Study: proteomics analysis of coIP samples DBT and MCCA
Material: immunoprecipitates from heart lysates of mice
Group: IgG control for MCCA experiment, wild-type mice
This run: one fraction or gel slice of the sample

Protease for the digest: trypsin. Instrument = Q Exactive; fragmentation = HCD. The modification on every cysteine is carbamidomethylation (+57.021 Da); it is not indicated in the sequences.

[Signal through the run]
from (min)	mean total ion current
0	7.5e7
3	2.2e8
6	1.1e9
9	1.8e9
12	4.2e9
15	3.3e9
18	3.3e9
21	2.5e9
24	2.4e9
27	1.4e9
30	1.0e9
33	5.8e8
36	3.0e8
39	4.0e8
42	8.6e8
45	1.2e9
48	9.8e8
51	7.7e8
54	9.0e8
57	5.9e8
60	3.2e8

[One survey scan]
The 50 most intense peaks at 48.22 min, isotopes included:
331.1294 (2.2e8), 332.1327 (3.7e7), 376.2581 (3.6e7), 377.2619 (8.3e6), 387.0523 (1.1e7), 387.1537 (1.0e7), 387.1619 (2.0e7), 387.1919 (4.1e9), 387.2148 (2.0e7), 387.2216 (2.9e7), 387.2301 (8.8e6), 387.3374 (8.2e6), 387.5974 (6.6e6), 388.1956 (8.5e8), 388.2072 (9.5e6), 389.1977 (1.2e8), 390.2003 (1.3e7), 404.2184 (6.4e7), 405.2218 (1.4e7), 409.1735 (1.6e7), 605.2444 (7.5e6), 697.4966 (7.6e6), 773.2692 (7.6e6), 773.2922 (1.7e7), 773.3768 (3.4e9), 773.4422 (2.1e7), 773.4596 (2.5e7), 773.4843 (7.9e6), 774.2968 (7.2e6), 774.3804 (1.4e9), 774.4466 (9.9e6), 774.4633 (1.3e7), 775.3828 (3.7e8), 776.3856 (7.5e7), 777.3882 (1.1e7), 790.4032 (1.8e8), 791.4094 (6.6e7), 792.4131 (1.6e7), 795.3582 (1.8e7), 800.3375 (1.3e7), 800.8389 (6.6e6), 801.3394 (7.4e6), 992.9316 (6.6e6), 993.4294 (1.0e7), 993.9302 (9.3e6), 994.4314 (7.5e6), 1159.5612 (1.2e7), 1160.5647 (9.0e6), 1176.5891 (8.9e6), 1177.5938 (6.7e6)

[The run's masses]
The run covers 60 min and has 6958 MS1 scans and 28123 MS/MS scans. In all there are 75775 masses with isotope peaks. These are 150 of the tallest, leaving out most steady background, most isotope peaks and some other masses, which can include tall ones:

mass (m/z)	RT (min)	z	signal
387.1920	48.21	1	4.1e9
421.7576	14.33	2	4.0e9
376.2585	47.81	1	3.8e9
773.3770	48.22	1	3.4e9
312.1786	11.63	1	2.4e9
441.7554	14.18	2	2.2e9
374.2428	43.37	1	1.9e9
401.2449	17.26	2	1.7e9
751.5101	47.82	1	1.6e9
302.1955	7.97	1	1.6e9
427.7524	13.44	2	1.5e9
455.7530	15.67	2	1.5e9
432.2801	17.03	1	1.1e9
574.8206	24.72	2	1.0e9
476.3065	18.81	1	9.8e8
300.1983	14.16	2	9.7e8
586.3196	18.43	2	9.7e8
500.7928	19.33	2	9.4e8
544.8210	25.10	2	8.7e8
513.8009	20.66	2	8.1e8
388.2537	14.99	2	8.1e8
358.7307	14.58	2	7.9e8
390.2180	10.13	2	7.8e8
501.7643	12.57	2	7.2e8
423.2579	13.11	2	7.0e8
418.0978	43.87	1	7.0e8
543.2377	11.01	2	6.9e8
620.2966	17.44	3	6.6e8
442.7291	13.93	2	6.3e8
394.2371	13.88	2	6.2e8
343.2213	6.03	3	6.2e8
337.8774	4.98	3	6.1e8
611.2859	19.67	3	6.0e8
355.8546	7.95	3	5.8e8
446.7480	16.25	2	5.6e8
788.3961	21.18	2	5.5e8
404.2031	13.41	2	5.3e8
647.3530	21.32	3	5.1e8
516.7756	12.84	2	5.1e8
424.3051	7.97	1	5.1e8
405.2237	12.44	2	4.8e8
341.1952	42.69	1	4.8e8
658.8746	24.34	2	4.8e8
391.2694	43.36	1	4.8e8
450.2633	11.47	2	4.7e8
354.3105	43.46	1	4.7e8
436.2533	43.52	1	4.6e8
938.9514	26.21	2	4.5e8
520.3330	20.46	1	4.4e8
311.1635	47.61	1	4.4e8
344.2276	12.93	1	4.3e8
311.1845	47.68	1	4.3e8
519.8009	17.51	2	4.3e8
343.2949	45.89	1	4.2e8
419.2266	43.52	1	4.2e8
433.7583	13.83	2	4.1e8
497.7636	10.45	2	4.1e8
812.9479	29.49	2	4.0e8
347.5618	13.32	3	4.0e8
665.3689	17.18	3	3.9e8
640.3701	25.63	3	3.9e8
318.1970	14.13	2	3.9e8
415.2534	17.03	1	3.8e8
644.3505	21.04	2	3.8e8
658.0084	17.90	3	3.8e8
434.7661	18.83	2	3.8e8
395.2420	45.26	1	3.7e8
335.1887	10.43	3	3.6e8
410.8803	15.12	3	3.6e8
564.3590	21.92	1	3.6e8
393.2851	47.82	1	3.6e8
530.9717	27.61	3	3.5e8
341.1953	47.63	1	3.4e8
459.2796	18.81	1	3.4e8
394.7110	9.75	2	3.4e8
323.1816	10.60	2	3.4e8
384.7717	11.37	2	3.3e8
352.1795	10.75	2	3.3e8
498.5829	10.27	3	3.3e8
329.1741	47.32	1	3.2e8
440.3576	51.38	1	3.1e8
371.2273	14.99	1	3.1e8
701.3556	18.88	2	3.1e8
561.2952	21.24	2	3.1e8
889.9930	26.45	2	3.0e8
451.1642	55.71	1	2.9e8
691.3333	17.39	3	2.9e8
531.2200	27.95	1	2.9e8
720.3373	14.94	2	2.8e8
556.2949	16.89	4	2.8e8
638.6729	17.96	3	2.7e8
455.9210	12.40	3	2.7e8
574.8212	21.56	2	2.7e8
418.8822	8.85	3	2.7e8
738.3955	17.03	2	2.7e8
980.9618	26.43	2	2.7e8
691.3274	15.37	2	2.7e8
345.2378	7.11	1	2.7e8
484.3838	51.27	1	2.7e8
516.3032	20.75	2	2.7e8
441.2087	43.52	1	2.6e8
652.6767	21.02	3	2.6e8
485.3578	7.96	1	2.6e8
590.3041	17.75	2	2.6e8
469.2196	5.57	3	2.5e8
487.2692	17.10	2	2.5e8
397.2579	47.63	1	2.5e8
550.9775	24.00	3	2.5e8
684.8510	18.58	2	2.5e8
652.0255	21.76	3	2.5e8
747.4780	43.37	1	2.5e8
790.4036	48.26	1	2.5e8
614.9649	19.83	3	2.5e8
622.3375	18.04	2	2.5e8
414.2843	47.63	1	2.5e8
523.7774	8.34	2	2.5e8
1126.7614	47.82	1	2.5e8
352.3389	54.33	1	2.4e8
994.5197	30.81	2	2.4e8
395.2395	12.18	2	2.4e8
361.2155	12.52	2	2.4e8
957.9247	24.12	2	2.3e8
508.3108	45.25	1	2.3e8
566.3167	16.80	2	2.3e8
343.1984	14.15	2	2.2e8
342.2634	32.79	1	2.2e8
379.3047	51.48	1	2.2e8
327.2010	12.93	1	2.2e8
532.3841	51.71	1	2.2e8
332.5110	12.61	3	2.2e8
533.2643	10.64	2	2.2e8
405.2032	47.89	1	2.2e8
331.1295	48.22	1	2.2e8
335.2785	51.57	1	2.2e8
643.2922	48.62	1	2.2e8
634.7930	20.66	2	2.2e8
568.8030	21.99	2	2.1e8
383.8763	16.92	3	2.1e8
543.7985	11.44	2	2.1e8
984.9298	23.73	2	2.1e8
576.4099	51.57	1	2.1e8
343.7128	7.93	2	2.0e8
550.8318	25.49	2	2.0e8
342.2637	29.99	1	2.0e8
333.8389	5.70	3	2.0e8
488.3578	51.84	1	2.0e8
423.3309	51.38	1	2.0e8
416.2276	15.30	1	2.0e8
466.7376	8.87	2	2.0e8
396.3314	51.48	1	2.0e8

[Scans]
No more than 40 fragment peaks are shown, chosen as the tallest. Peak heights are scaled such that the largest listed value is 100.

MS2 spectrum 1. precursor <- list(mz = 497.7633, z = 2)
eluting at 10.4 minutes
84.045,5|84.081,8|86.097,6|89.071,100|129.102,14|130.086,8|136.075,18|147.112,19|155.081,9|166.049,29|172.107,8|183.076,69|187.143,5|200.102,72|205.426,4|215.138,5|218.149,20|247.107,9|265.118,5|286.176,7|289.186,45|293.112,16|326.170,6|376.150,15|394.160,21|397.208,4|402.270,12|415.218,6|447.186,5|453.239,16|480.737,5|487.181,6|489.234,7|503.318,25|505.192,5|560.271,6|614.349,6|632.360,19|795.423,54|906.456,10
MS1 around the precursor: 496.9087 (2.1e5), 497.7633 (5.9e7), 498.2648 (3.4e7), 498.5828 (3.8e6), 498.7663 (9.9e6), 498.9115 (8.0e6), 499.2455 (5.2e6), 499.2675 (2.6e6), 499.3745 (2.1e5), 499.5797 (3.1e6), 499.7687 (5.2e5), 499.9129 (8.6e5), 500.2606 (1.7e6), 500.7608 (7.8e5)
Ions assigned: immonium E-H2O = 84.045 | immonium K-NH3 = 84.081 | immonium L/I = 86.097 | y1-H2O = 129.102 | y1-NH3 = 130.086 | immonium Y = 136.075 | y1 = 147.112 | a2 = 172.107 | b2-NH3 = 183.076 | internal TI-CO = 187.143 | b2 = 200.102 | internal TI = 215.138 | y2 = 218.149 | internal YE-CO = 265.118 | internal TIA = 286.176 | y3 = 289.186 | internal YE = 293.112 | internal YET-H2O = 376.150 | internal YET = 394.160 | y4 = 402.270 | internal ETIA = 415.218 | y8-H2O++ = 453.239 | y5 = 503.318 | y6-H2O = 614.349 | y6 = 632.360 | y7 = 795.423 | y8-NH3 = 906.456
Top hit: AQYETIAAK [99%]
Protein: Desmin (Des, P31001)

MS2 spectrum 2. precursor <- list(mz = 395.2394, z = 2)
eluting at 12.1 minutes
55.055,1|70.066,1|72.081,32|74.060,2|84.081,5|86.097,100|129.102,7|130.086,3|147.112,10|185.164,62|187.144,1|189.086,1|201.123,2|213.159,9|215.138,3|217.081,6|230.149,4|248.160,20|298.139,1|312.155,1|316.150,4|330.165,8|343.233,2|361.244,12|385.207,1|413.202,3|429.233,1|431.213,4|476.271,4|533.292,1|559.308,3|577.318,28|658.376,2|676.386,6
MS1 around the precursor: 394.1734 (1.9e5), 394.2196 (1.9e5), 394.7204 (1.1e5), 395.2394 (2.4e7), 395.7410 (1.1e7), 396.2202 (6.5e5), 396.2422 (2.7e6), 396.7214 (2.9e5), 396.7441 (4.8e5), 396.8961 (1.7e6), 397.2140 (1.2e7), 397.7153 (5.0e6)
Ions assigned: immonium V = 72.081 | immonium T = 74.060 | immonium K-NH3 = 84.081 | immonium L/I = 86.097 | y1-H2O = 129.102 | y1-NH3 = 130.086 | y1 = 147.112 | a2 = 185.164 | internal LT-CO = 187.144 | internal TD-CO = 189.086 | internal VT = 201.123 | b2 = 213.159 | internal LT = 215.138 | internal TD = 217.081 | y2-H2O = 230.149 | y2 = 248.160 | internal VTD-H2O = 298.139 | internal TDL-H2O = 312.155 | internal VTD = 316.150 | internal TDL = 330.165 | y3-H2O = 343.233 | y3 = 361.244 | b4 = 429.233 | internal TDLT = 431.213 | y4 = 476.271 | y5-H2O = 559.308 | y5 = 577.318 | y6-H2O = 658.376 | y6 = 676.386
Top hit: LVTDLTK [99%]
Protein: Albumin (ALB, P02769, Bos taurus), a common contaminant

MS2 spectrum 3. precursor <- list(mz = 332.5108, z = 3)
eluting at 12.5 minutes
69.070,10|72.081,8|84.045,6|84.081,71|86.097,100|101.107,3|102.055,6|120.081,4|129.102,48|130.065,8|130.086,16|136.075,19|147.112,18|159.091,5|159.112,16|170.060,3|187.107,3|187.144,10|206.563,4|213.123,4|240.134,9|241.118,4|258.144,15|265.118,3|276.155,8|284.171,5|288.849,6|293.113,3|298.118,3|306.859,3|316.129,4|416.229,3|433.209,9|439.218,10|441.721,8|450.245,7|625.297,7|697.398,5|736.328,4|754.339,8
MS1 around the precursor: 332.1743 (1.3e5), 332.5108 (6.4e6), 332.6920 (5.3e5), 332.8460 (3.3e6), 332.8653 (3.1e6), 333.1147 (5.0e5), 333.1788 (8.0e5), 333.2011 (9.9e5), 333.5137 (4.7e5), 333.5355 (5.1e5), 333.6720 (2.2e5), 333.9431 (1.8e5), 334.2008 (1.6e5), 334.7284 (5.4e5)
Ions assigned: immonium E-H2O = 84.045 | immonium K-NH3 = 84.081 | immonium L/I = 86.097 | immonium K = 101.107 | immonium E = 102.055 | y1-H2O = 129.102 | y1-NH3 = 130.086 | immonium Y = 136.075 | y1 = 147.112 | immonium W = 159.091 | y2-H2O = 258.144 | internal YE-CO = 265.118 | y2 = 276.155 | internal YE = 293.113 | internal EW-H2O = 298.118 | internal EW = 316.129 | y6-NH3++ = 433.209 | y3 = 439.218 | y6++ = 441.721 | y4 = 625.297 | y5-H2O = 736.328 | y5 = 754.339
Top hit: IKEWYEK [99%]
Protein: Keratin, type I cytoskeletal 10 (KRT10, P13645, Homo sapiens) (or a close relative), a common contaminant

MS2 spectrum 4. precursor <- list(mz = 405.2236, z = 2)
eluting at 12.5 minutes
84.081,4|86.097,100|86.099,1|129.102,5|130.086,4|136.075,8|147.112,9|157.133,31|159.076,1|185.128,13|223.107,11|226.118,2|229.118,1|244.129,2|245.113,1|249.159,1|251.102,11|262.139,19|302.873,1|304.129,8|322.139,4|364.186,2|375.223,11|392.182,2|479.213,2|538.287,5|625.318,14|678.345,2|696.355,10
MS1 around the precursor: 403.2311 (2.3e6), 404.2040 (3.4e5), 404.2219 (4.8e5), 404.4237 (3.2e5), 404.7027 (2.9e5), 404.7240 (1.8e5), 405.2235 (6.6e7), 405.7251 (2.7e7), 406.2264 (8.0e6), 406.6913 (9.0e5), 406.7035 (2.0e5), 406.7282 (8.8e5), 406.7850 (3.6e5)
Ions assigned: immonium K-NH3 = 84.081 | immonium L/I = 86.097 | y1-H2O = 129.102 | y1-NH3 = 130.086 | immonium Y = 136.075 | y1 = 147.112 | a2 = 157.133 | internal AS = 159.076 | b2 = 185.128 | internal SY-CO = 223.107 | internal LD = 229.118 | y2-H2O = 244.129 | y2-NH3 = 245.113 | internal SY = 251.102 | y2 = 262.139 | internal ASY-H2O = 304.129 | internal ASY = 322.139 | internal SYL = 364.186 | y3 = 375.223 | internal YLD = 392.182 | internal SYLD = 479.213 | y4 = 538.287 | y5 = 625.318 | y6-H2O = 678.345 | y6 = 696.355
Top hit: LASYLDK [99%]
Protein: Keratin, type I cytoskeletal 9 (KRT9, P35527, Homo sapiens) (or a close relative), a common contaminant

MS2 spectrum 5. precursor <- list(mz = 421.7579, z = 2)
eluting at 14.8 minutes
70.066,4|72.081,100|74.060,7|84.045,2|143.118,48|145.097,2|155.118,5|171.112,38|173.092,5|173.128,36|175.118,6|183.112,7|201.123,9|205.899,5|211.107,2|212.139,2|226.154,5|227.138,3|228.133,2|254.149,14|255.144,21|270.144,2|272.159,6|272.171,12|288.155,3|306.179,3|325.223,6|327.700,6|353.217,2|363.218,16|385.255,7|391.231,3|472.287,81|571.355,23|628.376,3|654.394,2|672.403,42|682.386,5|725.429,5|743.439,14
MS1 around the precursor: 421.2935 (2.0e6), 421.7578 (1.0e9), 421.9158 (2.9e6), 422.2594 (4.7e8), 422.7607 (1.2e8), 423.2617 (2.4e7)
Ions assigned: immonium P = 70.066 | immonium V = 72.081 | immonium T = 74.060 | a2 = 143.118 | internal AT-CO = 145.097 | b2 = 171.112 | internal AT = 173.092 | internal TV-CO = 173.128 | y1 = 175.118 | internal TV-H2O = 183.112 | internal TV = 201.123 | y4-NH3++ = 228.133 | b3-H2O = 254.149 | y2-NH3 = 255.144 | internal TVS-H2O = 270.144 | b3 = 272.159 | y2 = 272.171 | internal TVS = 288.155 | y6-H2O++ = 327.700 | b4-H2O = 353.217 | y7-H2O++ = 363.218 | y3 = 385.255 | y4 = 472.287 | y6-H2O = 654.394 | y6 = 672.403 | y7-H2O = 725.429 | y7 = 743.439
Top hit: VATVSLPR [99%]
Protein: Trypsin (P00761, Sus scrofa), a common contaminant

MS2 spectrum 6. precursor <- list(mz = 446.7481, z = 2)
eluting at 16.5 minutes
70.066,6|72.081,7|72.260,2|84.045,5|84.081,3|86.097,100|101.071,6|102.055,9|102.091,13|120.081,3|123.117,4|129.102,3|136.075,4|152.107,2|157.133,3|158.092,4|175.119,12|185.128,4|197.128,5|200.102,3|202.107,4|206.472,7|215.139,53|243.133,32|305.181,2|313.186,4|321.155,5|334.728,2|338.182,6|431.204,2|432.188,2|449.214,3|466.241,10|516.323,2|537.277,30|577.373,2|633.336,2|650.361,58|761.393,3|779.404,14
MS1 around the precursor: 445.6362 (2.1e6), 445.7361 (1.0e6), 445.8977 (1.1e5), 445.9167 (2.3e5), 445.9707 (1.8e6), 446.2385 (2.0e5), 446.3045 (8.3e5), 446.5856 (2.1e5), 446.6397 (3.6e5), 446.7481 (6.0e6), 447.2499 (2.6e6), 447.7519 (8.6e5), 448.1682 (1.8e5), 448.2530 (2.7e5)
Ions assigned: immonium E-H2O = 84.045 | immonium L/I = 86.097 | immonium Q = 101.071 | immonium E = 102.055 | immonium Y = 136.075 | internal LA-CO = 157.133 | y1-NH3 = 158.092 | y1 = 175.119 | internal LA = 185.128 | internal AQ = 200.102 | a2 = 215.139 | b2 = 243.133 | internal LAQ = 313.186 | y2-NH3 = 321.155 | y2 = 338.182 | y3-NH3 = 449.214 | y3 = 466.241 | y4 = 537.277 | y5-NH3 = 633.336 | y5 = 650.361 | y6-H2O = 761.393 | y6 = 779.404
Top hit: LELAQYR [99%]
Protein: ATP synthase F(1) complex subunit alpha, mitochondrial (Atp5f1a, Q03265)

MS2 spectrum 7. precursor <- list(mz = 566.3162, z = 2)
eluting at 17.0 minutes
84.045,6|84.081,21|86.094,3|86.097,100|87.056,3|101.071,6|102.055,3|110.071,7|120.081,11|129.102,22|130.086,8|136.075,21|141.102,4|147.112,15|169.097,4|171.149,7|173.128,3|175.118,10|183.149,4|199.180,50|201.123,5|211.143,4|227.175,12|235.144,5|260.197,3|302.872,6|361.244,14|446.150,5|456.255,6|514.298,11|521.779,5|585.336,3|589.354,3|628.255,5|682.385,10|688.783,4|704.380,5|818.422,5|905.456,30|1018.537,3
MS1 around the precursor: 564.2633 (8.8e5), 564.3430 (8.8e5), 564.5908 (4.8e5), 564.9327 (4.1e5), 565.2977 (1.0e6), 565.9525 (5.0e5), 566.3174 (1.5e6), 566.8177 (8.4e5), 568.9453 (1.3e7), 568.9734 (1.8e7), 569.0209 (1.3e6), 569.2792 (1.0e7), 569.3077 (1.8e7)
Ions assigned: immonium E-H2O = 84.045 | immonium K-NH3 = 84.081 | immonium L/I = 86.097 | immonium N = 87.056 | immonium E = 102.055 | y1-H2O = 129.102 | y1-NH3 = 130.086 | y1 = 147.112 | internal LS-CO = 173.128 | a2 = 199.180 | internal LS = 201.123 | b2 = 227.175 | y2 = 260.197 | y3 = 361.244 | internal SNDE = 446.150 | y5 = 589.354 | y6 = 704.380 | y7 = 818.422 | y8 = 905.456 | y9 = 1018.537
Top hit: LLSNDEVTIK [99%]
Protein: TFG protein (Tfg, Q9Z1A1)

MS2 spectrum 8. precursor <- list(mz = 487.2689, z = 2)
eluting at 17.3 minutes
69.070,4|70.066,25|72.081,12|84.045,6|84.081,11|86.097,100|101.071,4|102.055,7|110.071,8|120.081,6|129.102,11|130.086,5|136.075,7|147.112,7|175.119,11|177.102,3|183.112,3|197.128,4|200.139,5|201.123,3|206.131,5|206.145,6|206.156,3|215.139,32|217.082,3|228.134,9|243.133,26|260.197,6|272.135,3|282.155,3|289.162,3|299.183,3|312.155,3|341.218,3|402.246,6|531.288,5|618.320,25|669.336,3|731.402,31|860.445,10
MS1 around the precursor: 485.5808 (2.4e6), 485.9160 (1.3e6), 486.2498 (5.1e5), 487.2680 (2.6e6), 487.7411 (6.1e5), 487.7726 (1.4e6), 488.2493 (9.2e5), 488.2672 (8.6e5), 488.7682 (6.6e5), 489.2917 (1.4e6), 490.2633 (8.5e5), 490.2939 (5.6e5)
Ions assigned: immonium E-H2O = 84.045 | immonium L/I = 86.097 | immonium E = 102.055 | y1 = 175.119 | internal IS-H2O = 183.112 | internal LN-CO = 200.139 | internal IS = 201.123 | a2 = 215.139 | internal SE = 217.082 | internal LN = 228.134 | b2 = 243.133 | y2-NH3 = 272.135 | y2 = 289.162 | y3 = 402.246 | y4 = 531.288 | y5 = 618.320 | y6 = 731.402 | y7 = 860.445
Top hit: IEISELNR [99%]
Protein: Keratin, type II cytoskeletal 1 (KRT1, P04264, Homo sapiens) (or a close relative), a common contaminant

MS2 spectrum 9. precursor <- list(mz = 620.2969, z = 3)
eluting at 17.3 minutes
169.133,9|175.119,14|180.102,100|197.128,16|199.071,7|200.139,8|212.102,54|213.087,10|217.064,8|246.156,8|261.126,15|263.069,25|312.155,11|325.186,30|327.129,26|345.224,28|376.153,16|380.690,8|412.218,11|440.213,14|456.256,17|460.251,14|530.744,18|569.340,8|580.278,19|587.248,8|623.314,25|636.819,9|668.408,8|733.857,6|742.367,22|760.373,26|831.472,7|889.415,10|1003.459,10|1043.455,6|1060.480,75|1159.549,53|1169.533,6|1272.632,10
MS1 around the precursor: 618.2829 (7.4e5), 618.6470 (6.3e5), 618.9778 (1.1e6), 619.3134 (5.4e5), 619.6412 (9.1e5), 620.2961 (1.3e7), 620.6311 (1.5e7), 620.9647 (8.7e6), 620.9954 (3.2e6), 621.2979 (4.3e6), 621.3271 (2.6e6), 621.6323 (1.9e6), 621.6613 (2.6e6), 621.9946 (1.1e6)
Ions assigned: y1 = 175.119 | b2-CH4SO = 197.128 | internal PN = 212.102 | internal DP = 213.087 | y2 = 246.156 | b2 = 261.126 | internal M[+15.9949]D = 263.069 | b3-CH4SO = 312.155 | internal PNI = 325.186 | internal DPN = 327.129 | y3 = 345.224 | b3 = 376.153 | y6++ = 380.690 | internal DPNI = 440.213 | y4 = 460.251 | y9++ = 530.744 | y10++ = 580.278 | b5 = 587.248 | y5 = 623.314 | y11++ = 636.819 | y13-NH3++ = 733.857 | y13++ = 742.367 | y6 = 760.373 | y7 = 889.415 | y8 = 1003.459 | y9-NH3 = 1043.455 | y9 = 1060.480 | y10 = 1159.549 | y11 = 1272.632
Top hit: IM[+15.9949]DPNIVGNEHYDVAR [99%]
Protein: ATP synthase F(1) complex catalytic subunit beta, mitochondrial (Atp5f1b, P56480)

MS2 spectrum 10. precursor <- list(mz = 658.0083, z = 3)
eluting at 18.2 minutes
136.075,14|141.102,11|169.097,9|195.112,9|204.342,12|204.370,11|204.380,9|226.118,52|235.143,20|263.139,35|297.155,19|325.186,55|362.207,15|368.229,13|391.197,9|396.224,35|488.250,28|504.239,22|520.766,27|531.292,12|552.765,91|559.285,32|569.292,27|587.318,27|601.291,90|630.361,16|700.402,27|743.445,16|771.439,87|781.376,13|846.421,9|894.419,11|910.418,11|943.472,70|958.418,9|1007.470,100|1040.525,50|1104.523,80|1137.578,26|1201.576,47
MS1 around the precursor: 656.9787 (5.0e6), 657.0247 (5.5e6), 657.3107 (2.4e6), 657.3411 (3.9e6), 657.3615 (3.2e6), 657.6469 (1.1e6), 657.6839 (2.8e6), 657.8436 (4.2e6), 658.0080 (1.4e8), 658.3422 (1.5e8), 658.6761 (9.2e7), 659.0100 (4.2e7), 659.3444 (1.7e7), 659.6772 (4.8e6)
Ions assigned: immonium Y = 136.075 | a2 = 141.102 | b2 = 169.097 | internal PP = 195.112 | internal PQ = 226.118 | internal VY-CO = 235.143 | internal VY = 263.139 | b3 = 297.155 | internal PQV = 325.186 | internal VYV = 362.207 | a4 = 368.229 | internal QVY = 391.197 | b4 = 396.224 | internal PQVY = 488.250 | y8++ = 504.239 | y9-CH4SO++ = 520.766 | a5 = 531.292 | y9++ = 552.765 | b5 = 559.285 | y10-CH4SO++ = 569.292 | internal PQVYV = 587.318 | y10++ = 601.291 | internal PQVYVL = 700.402 | a7 = 743.445 | b7 = 771.439 | y6 = 781.376 | y7-CH4SO = 846.421 | y7 = 910.418 | y8-CH4SO = 943.472 | y8 = 1007.470 | y9-CH4SO = 1040.525 | y9 = 1104.523 | y10-CH4SO = 1137.578 | y10 = 1201.576
Top hit: APQVYVLPPPEEEM[+15.9949]TKK [99%]
Protein: Immunoglobulin heavy constant gamma 2A (Ighg2a, P01865) (or a close relative)

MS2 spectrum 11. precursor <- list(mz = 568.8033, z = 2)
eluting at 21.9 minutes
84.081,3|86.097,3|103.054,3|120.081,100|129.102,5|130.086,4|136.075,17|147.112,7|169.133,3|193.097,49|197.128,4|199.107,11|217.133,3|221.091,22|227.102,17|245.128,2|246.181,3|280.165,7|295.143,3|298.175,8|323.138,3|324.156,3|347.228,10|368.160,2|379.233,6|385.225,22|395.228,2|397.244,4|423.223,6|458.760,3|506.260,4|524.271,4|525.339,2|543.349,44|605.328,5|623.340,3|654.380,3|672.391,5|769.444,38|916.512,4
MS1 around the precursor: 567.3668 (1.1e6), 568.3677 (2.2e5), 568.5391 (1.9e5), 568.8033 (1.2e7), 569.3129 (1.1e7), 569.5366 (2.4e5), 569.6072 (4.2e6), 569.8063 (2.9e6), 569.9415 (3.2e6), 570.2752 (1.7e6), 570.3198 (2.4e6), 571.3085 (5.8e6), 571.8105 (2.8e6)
Ions assigned: immonium K-NH3 = 84.081 | immonium F = 120.081 | y1-H2O = 129.102 | y1-NH3 = 130.086 | immonium Y = 136.075 | y1 = 147.112 | internal PV-CO = 169.133 | a2 = 193.097 | internal PV = 197.128 | internal PE-CO = 199.107 | internal FP-CO = 217.133 | b2 = 221.091 | internal PE = 227.102 | internal FP = 245.128 | y2 = 246.181 | internal PVT-H2O = 280.165 | internal PVT = 298.175 | internal PEP = 324.156 | y3 = 347.228 | b3 = 368.160 | y7++ = 385.225 | internal PVTV = 397.244 | internal PEPV = 423.223 | y8++ = 458.760 | internal PEPVT = 524.271 | y5-H2O = 525.339 | y5 = 543.349 | internal PEPVTV = 623.340 | y6-H2O = 654.380 | y6 = 672.391 | y7 = 769.444 | y8 = 916.512
Top hit: GYFPEPVTVK [99%]
Protein: Ig gamma-3 chain C region (P03987)

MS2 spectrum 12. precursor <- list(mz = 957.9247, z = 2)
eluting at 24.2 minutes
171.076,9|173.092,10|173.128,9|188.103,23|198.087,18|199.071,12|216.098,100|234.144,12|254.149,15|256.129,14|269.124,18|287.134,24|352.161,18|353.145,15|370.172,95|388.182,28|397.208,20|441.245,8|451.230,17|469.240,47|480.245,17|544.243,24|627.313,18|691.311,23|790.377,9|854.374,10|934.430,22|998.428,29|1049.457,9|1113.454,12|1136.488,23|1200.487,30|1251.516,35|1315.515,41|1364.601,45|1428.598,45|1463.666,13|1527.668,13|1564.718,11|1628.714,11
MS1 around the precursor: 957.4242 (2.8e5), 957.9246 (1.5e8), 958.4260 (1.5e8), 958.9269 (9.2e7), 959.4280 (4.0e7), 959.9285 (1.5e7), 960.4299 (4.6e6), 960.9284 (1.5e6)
Ions assigned: internal TA = 173.092 | a2 = 188.103 | b2-H2O = 198.087 | b2-NH3 = 199.071 | b2 = 216.098 | y2 = 234.144 | b3-H2O = 269.124 | b3 = 287.134 | b4-H2O = 370.172 | b4 = 388.182 | y3 = 397.208 | b5-H2O = 469.240 | y4-CH4SO = 480.245 | y4 = 544.243 | y5-CH4SO = 627.313 | y5 = 691.311 | y6-CH4SO = 790.377 | y6 = 854.374 | y8-CH4SO = 934.430 | y8 = 998.428 | y9-CH4SO = 1049.457 | y9 = 1113.454 | y10-CH4SO = 1136.488 | y10 = 1200.487 | y11-CH4SO = 1251.516 | y11 = 1315.515 | y12-CH4SO = 1364.601 | y12 = 1428.598 | y13-CH4SO = 1463.666 | y13 = 1527.668 | y14-CH4SO = 1564.718 | y14 = 1628.714
Top hit: NTATVLDSDGSYFM[+15.9949]YSK [99%]
Protein: Ig-like domain-containing protein (Q9D8L4)

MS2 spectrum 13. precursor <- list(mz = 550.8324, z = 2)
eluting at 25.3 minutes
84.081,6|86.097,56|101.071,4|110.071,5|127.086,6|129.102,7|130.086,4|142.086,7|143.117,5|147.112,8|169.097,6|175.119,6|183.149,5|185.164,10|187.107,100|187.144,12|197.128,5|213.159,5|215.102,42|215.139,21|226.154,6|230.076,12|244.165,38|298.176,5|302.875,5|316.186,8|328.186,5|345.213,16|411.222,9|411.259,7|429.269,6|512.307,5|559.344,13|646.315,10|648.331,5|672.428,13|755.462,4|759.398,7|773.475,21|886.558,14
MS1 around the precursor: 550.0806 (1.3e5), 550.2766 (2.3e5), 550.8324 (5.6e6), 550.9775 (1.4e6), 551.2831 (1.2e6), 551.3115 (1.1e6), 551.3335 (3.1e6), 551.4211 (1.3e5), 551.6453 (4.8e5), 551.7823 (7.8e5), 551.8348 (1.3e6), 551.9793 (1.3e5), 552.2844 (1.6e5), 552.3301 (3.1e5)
Ions assigned: immonium K-NH3 = 84.081 | immonium L/I = 86.097 | y1-H2O = 129.102 | y1-NH3 = 130.086 | y1 = 147.112 | internal VL-CO = 185.164 | a2 = 187.107 | internal LT-CO = 187.144 | internal LT-H2O = 197.128 | internal VL = 213.159 | b2 = 215.102 | internal LT = 215.139 | y2-H2O = 226.154 | y2 = 244.165 | internal TIT-H2O = 298.176 | internal TIT = 316.186 | b3 = 328.186 | y3 = 345.213 | b4-H2O = 411.222 | internal LTIT = 429.269 | y5 = 559.344 | y6 = 672.428 | y7-H2O = 755.462 | y7 = 773.475 | y8 = 886.558
Top hit: DVLTITLTPK [99%]
Protein: Anti-H5N1 hemagglutinin monoclonal anitbody H5M9 heavy chain (U5LP42)

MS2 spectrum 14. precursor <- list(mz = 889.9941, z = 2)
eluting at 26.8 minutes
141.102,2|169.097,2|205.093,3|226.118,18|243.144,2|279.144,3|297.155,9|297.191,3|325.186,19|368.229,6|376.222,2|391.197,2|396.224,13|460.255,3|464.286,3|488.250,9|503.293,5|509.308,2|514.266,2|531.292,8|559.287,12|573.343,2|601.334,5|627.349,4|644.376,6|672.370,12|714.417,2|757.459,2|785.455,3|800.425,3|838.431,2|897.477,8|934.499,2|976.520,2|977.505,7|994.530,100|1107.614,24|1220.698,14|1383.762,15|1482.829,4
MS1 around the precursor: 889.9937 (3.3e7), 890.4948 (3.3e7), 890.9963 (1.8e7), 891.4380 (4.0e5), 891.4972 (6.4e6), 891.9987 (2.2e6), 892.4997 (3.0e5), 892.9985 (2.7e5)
Ions assigned: a2 = 141.102 | b2 = 169.097 | internal PQ = 226.118 | b3-H2O = 279.144 | b3 = 297.155 | internal PQV = 325.186 | a4 = 368.229 | internal VYI = 376.222 | internal QVY = 391.197 | b4 = 396.224 | internal PQVY = 488.250 | y4 = 503.293 | a5 = 531.292 | b5 = 559.287 | internal PQVYI = 601.334 | a6 = 644.376 | b6 = 672.370 | internal PQVYIL = 714.417 | a7 = 757.459 | b7 = 785.455 | y7 = 800.425 | y8 = 897.477 | y9-H2O = 976.520 | y9-NH3 = 977.505 | y9 = 994.530 | y10 = 1107.614 | y11 = 1220.698 | y12 = 1383.762 | y13 = 1482.829
Top hit: APQVYILPPPAEQLSR [99%]
Protein: Immunoglobulin heavy constant gamma 2B (Ighg2b, P01867)

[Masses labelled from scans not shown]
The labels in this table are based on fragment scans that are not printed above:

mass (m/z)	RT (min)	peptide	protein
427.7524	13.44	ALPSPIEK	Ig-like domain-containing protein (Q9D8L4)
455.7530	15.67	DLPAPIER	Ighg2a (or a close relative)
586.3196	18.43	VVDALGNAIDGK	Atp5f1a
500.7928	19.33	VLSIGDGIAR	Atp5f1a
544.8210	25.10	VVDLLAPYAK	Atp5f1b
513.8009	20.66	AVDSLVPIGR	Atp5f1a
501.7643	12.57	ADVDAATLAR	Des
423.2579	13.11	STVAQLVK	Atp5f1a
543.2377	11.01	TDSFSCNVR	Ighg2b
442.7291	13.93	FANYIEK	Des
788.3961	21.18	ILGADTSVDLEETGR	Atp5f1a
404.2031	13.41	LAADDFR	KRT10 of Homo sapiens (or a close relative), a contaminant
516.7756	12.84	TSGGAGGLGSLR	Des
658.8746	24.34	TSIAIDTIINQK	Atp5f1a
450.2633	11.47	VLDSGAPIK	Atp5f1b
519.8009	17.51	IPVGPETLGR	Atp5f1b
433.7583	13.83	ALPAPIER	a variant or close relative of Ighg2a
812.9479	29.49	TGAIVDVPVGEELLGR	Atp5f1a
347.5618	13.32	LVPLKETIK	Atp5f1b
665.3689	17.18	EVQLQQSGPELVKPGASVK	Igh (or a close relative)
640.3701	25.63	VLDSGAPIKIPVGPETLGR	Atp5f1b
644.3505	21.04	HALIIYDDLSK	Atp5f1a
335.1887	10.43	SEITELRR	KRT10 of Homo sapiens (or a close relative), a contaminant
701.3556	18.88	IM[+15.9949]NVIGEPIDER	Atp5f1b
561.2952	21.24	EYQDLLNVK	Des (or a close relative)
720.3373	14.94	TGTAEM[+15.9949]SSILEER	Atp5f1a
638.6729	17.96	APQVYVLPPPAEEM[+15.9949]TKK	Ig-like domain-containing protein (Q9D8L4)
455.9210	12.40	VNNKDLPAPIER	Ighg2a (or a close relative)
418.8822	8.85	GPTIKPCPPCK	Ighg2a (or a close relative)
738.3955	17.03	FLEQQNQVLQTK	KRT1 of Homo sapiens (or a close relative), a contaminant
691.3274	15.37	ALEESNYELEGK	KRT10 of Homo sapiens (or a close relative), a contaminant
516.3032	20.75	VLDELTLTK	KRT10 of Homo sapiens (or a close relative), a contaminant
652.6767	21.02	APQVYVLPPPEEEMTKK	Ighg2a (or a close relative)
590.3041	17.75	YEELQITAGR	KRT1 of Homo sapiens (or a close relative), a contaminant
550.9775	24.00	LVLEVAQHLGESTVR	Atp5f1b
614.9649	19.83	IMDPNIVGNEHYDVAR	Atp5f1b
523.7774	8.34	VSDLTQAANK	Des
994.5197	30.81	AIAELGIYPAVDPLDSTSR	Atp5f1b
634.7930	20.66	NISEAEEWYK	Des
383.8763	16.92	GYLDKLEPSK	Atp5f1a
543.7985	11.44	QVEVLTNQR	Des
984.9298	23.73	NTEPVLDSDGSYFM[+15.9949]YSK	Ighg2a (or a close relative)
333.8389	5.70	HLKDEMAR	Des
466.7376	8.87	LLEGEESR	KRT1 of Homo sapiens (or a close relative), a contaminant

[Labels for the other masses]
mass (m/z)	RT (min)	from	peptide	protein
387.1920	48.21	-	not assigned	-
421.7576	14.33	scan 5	VATVSLPR	Trypsin (P00761) of Sus scrofa, a contaminant
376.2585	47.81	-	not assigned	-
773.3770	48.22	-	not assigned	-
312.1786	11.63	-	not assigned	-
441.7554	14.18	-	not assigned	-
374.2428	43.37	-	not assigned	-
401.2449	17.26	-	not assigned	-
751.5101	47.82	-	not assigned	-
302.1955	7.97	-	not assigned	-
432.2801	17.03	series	probably a PEG-type polymer or detergent, one of a series 44.026 Da apart in neutral mass	-
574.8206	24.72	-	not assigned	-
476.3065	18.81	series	probably a PEG-type polymer or detergent, one of a series 44.026 Da apart in neutral mass	-
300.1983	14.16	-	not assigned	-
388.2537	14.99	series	probably a PEG-type polymer or detergent, one of a series 44.026 Da apart in neutral mass	-
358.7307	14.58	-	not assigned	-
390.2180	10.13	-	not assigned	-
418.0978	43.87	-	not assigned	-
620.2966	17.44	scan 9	IM[+15.9949]DPNIVGNEHYDVAR	Atp5f1b
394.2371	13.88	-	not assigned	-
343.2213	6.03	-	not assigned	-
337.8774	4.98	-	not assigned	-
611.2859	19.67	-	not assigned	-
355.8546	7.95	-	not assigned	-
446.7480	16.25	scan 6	LELAQYR	Atp5f1a
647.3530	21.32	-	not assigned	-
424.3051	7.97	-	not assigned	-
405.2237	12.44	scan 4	LASYLDK	KRT9 of Homo sapiens (or a close relative), a contaminant
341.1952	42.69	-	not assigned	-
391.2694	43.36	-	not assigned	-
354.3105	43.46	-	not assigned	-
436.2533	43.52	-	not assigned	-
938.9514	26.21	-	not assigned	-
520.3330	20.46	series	probably a PEG-type polymer or detergent, one of a series 44.026 Da apart in neutral mass	-
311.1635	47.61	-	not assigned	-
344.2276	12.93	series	probably a PEG-type polymer or detergent, one of a series 44.026 Da apart in neutral mass	-
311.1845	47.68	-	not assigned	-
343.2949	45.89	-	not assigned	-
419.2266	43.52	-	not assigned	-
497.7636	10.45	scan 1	AQYETIAAK	Des
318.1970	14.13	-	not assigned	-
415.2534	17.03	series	probably a PEG-type polymer or detergent, one of a series 44.026 Da apart in neutral mass	-
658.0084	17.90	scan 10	APQVYVLPPPEEEM[+15.9949]TKK	Ighg2a (or a close relative)
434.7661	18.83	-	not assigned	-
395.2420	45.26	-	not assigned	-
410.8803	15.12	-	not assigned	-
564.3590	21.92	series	probably a PEG-type polymer or detergent, one of a series 44.026 Da apart in neutral mass	-
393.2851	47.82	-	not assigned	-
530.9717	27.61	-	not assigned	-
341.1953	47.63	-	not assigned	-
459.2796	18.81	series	probably a PEG-type polymer or detergent, one of a series 44.026 Da apart in neutral mass	-
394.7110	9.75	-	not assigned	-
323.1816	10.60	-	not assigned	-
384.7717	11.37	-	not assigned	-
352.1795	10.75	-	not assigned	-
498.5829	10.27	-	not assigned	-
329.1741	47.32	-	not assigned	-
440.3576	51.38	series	probably a PEG-type polymer or detergent, one of a series 44.026 Da apart in neutral mass	-
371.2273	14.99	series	probably a PEG-type polymer or detergent, one of a series 44.026 Da apart in neutral mass	-
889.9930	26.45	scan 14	APQVYILPPPAEQLSR	Ighg2b
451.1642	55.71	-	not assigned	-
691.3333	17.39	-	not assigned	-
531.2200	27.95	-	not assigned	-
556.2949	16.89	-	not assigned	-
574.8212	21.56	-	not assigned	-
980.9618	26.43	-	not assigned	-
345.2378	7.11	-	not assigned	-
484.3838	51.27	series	probably a PEG-type polymer or detergent, one of a series 44.026 Da apart in neutral mass	-
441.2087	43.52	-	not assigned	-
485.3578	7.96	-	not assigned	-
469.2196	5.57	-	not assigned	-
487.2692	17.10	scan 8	IEISELNR	KRT1 of Homo sapiens (or a close relative), a contaminant
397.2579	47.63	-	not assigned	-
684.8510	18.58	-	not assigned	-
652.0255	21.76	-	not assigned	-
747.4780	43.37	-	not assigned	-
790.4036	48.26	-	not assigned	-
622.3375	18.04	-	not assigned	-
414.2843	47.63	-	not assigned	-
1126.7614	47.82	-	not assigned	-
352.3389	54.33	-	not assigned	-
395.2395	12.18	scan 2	LVTDLTK	ALB of Bos taurus, a contaminant
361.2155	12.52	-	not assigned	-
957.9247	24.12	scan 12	NTATVLDSDGSYFM[+15.9949]YSK	Ig-like domain-containing protein (Q9D8L4)
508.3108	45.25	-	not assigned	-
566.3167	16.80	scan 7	LLSNDEVTIK	Tfg
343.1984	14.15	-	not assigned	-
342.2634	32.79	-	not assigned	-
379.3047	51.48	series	probably a PEG-type polymer or detergent, one of a series 44.026 Da apart in neutral mass	-
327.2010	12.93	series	probably a PEG-type polymer or detergent, one of a series 44.026 Da apart in neutral mass	-
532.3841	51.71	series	probably a PEG-type polymer or detergent, one of a series 44.026 Da apart in neutral mass	-
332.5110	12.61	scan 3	IKEWYEK	KRT10 of Homo sapiens (or a close relative), a contaminant
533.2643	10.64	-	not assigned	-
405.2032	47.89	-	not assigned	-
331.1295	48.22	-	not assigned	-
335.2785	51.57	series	probably a PEG-type polymer or detergent, one of a series 44.026 Da apart in neutral mass	-
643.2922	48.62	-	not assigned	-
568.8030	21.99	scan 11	GYFPEPVTVK	Ig gamma-3 chain C region (P03987)
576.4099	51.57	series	probably a PEG-type polymer or detergent, one of a series 44.026 Da apart in neutral mass	-
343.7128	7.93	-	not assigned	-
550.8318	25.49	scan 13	DVLTITLTPK	Anti-H5N1 hemagglutinin monoclonal anitbody H5M9 heavy chain (U5LP42)
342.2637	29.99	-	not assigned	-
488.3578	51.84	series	probably a PEG-type polymer or detergent, one of a series 44.026 Da apart in neutral mass	-
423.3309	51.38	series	probably a PEG-type polymer or detergent, one of a series 44.026 Da apart in neutral mass	-
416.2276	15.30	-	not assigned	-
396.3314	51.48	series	probably a PEG-type polymer or detergent, one of a series 44.026 Da apart in neutral mass	-

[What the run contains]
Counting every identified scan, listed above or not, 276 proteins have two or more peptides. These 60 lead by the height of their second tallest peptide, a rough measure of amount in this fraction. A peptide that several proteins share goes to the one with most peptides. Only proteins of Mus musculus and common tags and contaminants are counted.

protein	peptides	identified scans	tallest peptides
Immunoglobulin heavy constant gamma 2A (Ighg2a, P01865) (or a close relative)	43	203	1.5e9 1.4e9 4.1e8
ATP synthase F(1) complex subunit alpha, mitochondrial (Atp5f1a, Q03265)	60	315	9.7e8 9.4e8 8.1e8
ATP synthase F(1) complex catalytic subunit beta, mitochondrial (Atp5f1b, P56480)	49	331	8.7e8 7.7e8 7.2e8
Desmin (Des, P31001)	54	231	7.2e8 6.3e8 5.1e8
Keratin, type I cytoskeletal 10 (KRT10, P13645, Homo sapiens), a common contaminant	38	117	5.3e8 3.6e8 2.7e8
Immunoglobulin heavy constant gamma 2B (Ighg2b, P01867)	18	84	6.9e8 3.0e8 1.1e8
Ig-like domain-containing protein (Q9D8L4)	44	126	1.5e9 2.7e8 2.3e8
Keratin, type II cytoskeletal 1 (KRT1, P04264, Homo sapiens), a common contaminant	54	155	2.7e8 2.6e8 2.6e8
Ig gamma-3 chain C region (P03987)	11	51	2.4e8 2.1e8 1.7e8
Anti-H5N1 hemagglutinin monoclonal anitbody H5M9 heavy chain (U5LP42)	27	70	2.0e8 1.7e8 6.2e7
Albumin (ALB, P02769, Bos taurus), a common contaminant	49	124	2.4e8 1.6e8 1.5e8
Trifunctional enzyme subunit beta, mitochondrial (Hadhb, Q99JY0)	39	94	1.6e8 1.6e8 1.1e8
TFG protein (Tfg, Q9Z1A1)	17	44	2.3e8 1.5e8 1.0e8
Keratin, type II cytoskeletal 2 epidermal (KRT2, P35908, Homo sapiens), a common contaminant	43	92	1.7e8 1.3e8 1.2e8
Keratin, type I cytoskeletal 9 (KRT9, P35527, Homo sapiens), a common contaminant	32	67	4.8e8 1.3e8 4.9e7
Igh protein (Igh, Q6PJA7)	23	34	1.5e8 1.0e8 2.8e7
Sarcalumenin (Srl, Q7TQ48)	25	60	1.1e8 8.3e7 5.6e7
Igh protein (Igh, Q2KHS9)	29	52	3.9e8 7.2e7 6.8e7
Very long-chain specific acyl-CoA dehydrogenase, mitochondrial (Acadvl, P50544)	41	79	7.4e7 6.8e7 4.0e7
Heterogeneous nuclear ribonucleoprotein H (Hnrnph1, O35737)	17	39	6.8e7 6.6e7 1.8e7
Trypsin (P00761, Sus scrofa), a common contaminant	11	66	4.0e9 6.5e7 2.0e7
Elongation factor 1-alpha 2 (Eef1a2, P62631)	17	34	8.7e7 5.9e7 5.1e7
Igh protein (Igh-VJ558, Q99KA4)	3	9	7.5e7 5.6e7 2.6e6
Vimentin (Vim, P20152)	37	90	8.6e7 5.4e7 4.8e7
Ribonuclease inhibitor (Rnh1, Q91VI7)	9	22	1.4e8 5.1e7 3.9e7
Albumin (Alb, P07724)	27	45	6.3e7 4.9e7 3.2e7
ADP/ATP translocase 1 (Slc25a4, P48962)	19	29	8.4e7 4.6e7 4.1e7
Igh protein (Igh, Q58E61)	7	16	1.3e8 4.3e7 4.1e7
Ighg protein (Ighg, Q91Z05)	9	14	1.1e8 4.1e7 1.7e7
Keratin, type II cytoskeletal 5 (KRT5, P13647, Homo sapiens), a common contaminant	28	37	4.0e7 4.0e7 3.5e7
Tubulin beta-4B chain (Tubb4b, P68372)	22	54	4.9e7 3.8e7 1.9e7
Heterogeneous nuclear ribonucleoprotein K (Hnrnpk, P61979)	21	45	6.7e7 3.8e7 1.8e7
Isocitrate dehydrogenase [NADP], mitochondrial (Idh2, P54071)	21	30	5.0e7 3.6e7 2.6e7
Igh protein (Igh, Q6PIP8)	8	19	5.9e7 3.4e7 2.7e7
Tubulin alpha-4A chain (Tuba4a, P68368)	20	38	5.5e7 3.1e7 3.0e7
Igh protein (Igh, Q4V9Z4)	7	12	6.6e7 3.1e7 1.5e7
Myosin-6 (Myh6, Q02566)	63	90	3.6e7 2.8e7 1.8e7
Heterogeneous nuclear ribonucleoprotein L (Hnrnpl, Q8R081)	18	33	2.7e7 2.6e7 2.4e7
Keratin, type I cytoskeletal 14 (KRT14, P02533, Homo sapiens), a common contaminant	22	32	3.3e7 2.6e7 2.4e7
Dihydrolipoyl dehydrogenase, mitochondrial (Dld, O08749)	14	30	3.0e7 2.6e7 2.2e7
Actin, alpha cardiac muscle 1 (Actc1, P68033) (or a close relative)	17	22	3.4e7 2.4e7 2.1e7
Fumarate hydratase, mitochondrial (Fh, P97807)	14	19	3.3e7 2.3e7 1.8e7
Annexin A7 (Anxa7, Q07076)	18	25	2.4e7 2.2e7 1.6e7
RNA-binding protein FUS (Fus, P56959)	13	22	3.5e7 2.2e7 1.1e7
Igh protein (Igh, Q505N9)	10	17	4.7e7 2.2e7 1.7e7
60 kDa heat shock protein, mitochondrial (Hspd1, P63038)	28	37	2.2e7 2.0e7 1.8e7
Elongation factor Tu, mitochondrial (Tufm, Q8BFR5)	19	26	2.8e7 2.0e7 1.0e7
Beta-enolase (Eno3, P21550)	20	28	2.3e7 1.9e7 1.3e7
Igh protein (Igh, Q80ZI7)	5	9	3.5e7 1.9e7 6.7e6
Heterogeneous nuclear ribonucleoprotein Q (Syncrip, Q7TMK9)	11	16	2.0e7 1.8e7 1.5e7
Alpha-enolase (Eno1, P17182)	13	14	4.0e7 1.8e7 7.0e6
Succinate dehydrogenase [ubiquinone] flavoprotein subunit, mitochondrial (Sdha, Q8K2B3)	22	28	1.9e7 1.7e7 1.5e7
Cytochrome b-c1 complex subunit 1, mitochondrial (Uqcrc1, Q9CZ13)	15	19	2.2e7 1.7e7 1.5e7
Atypical kinase COQ8A, mitochondrial (Coq8a, Q60936)	12	15	2.2e7 1.7e7 1.1e7
MAb 44B1 heavy chain (HC, A0A0E4B366)	5	9	2.1e7 1.7e7 2.6e6
Immunoglobulin kappa constant (Igkc, P01837)	5	12	2.1e7 1.6e7 9.5e6
Calsequestrin-2 (Casq2, O09161)	8	9	2.0e7 1.6e7 8.3e6
Keratin, type II cytoskeletal 6A (KRT6A, P02538, Homo sapiens), a common contaminant	19	23	1.7e7 1.5e7 9.6e6
Dihydrolipoyllysine-residue succinyltransferase component of 2-oxoglutarate dehydrogenase complex, mitochondrial (Dlst, Q9D2G2)	10	13	1.6e7 1.4e7 1.2e7
Ig heavy chain V regions TEPC 15/S107/HPCM1/HPCM2/HPCM3 (P01787)	5	9	3.0e7 1.4e7 1.1e7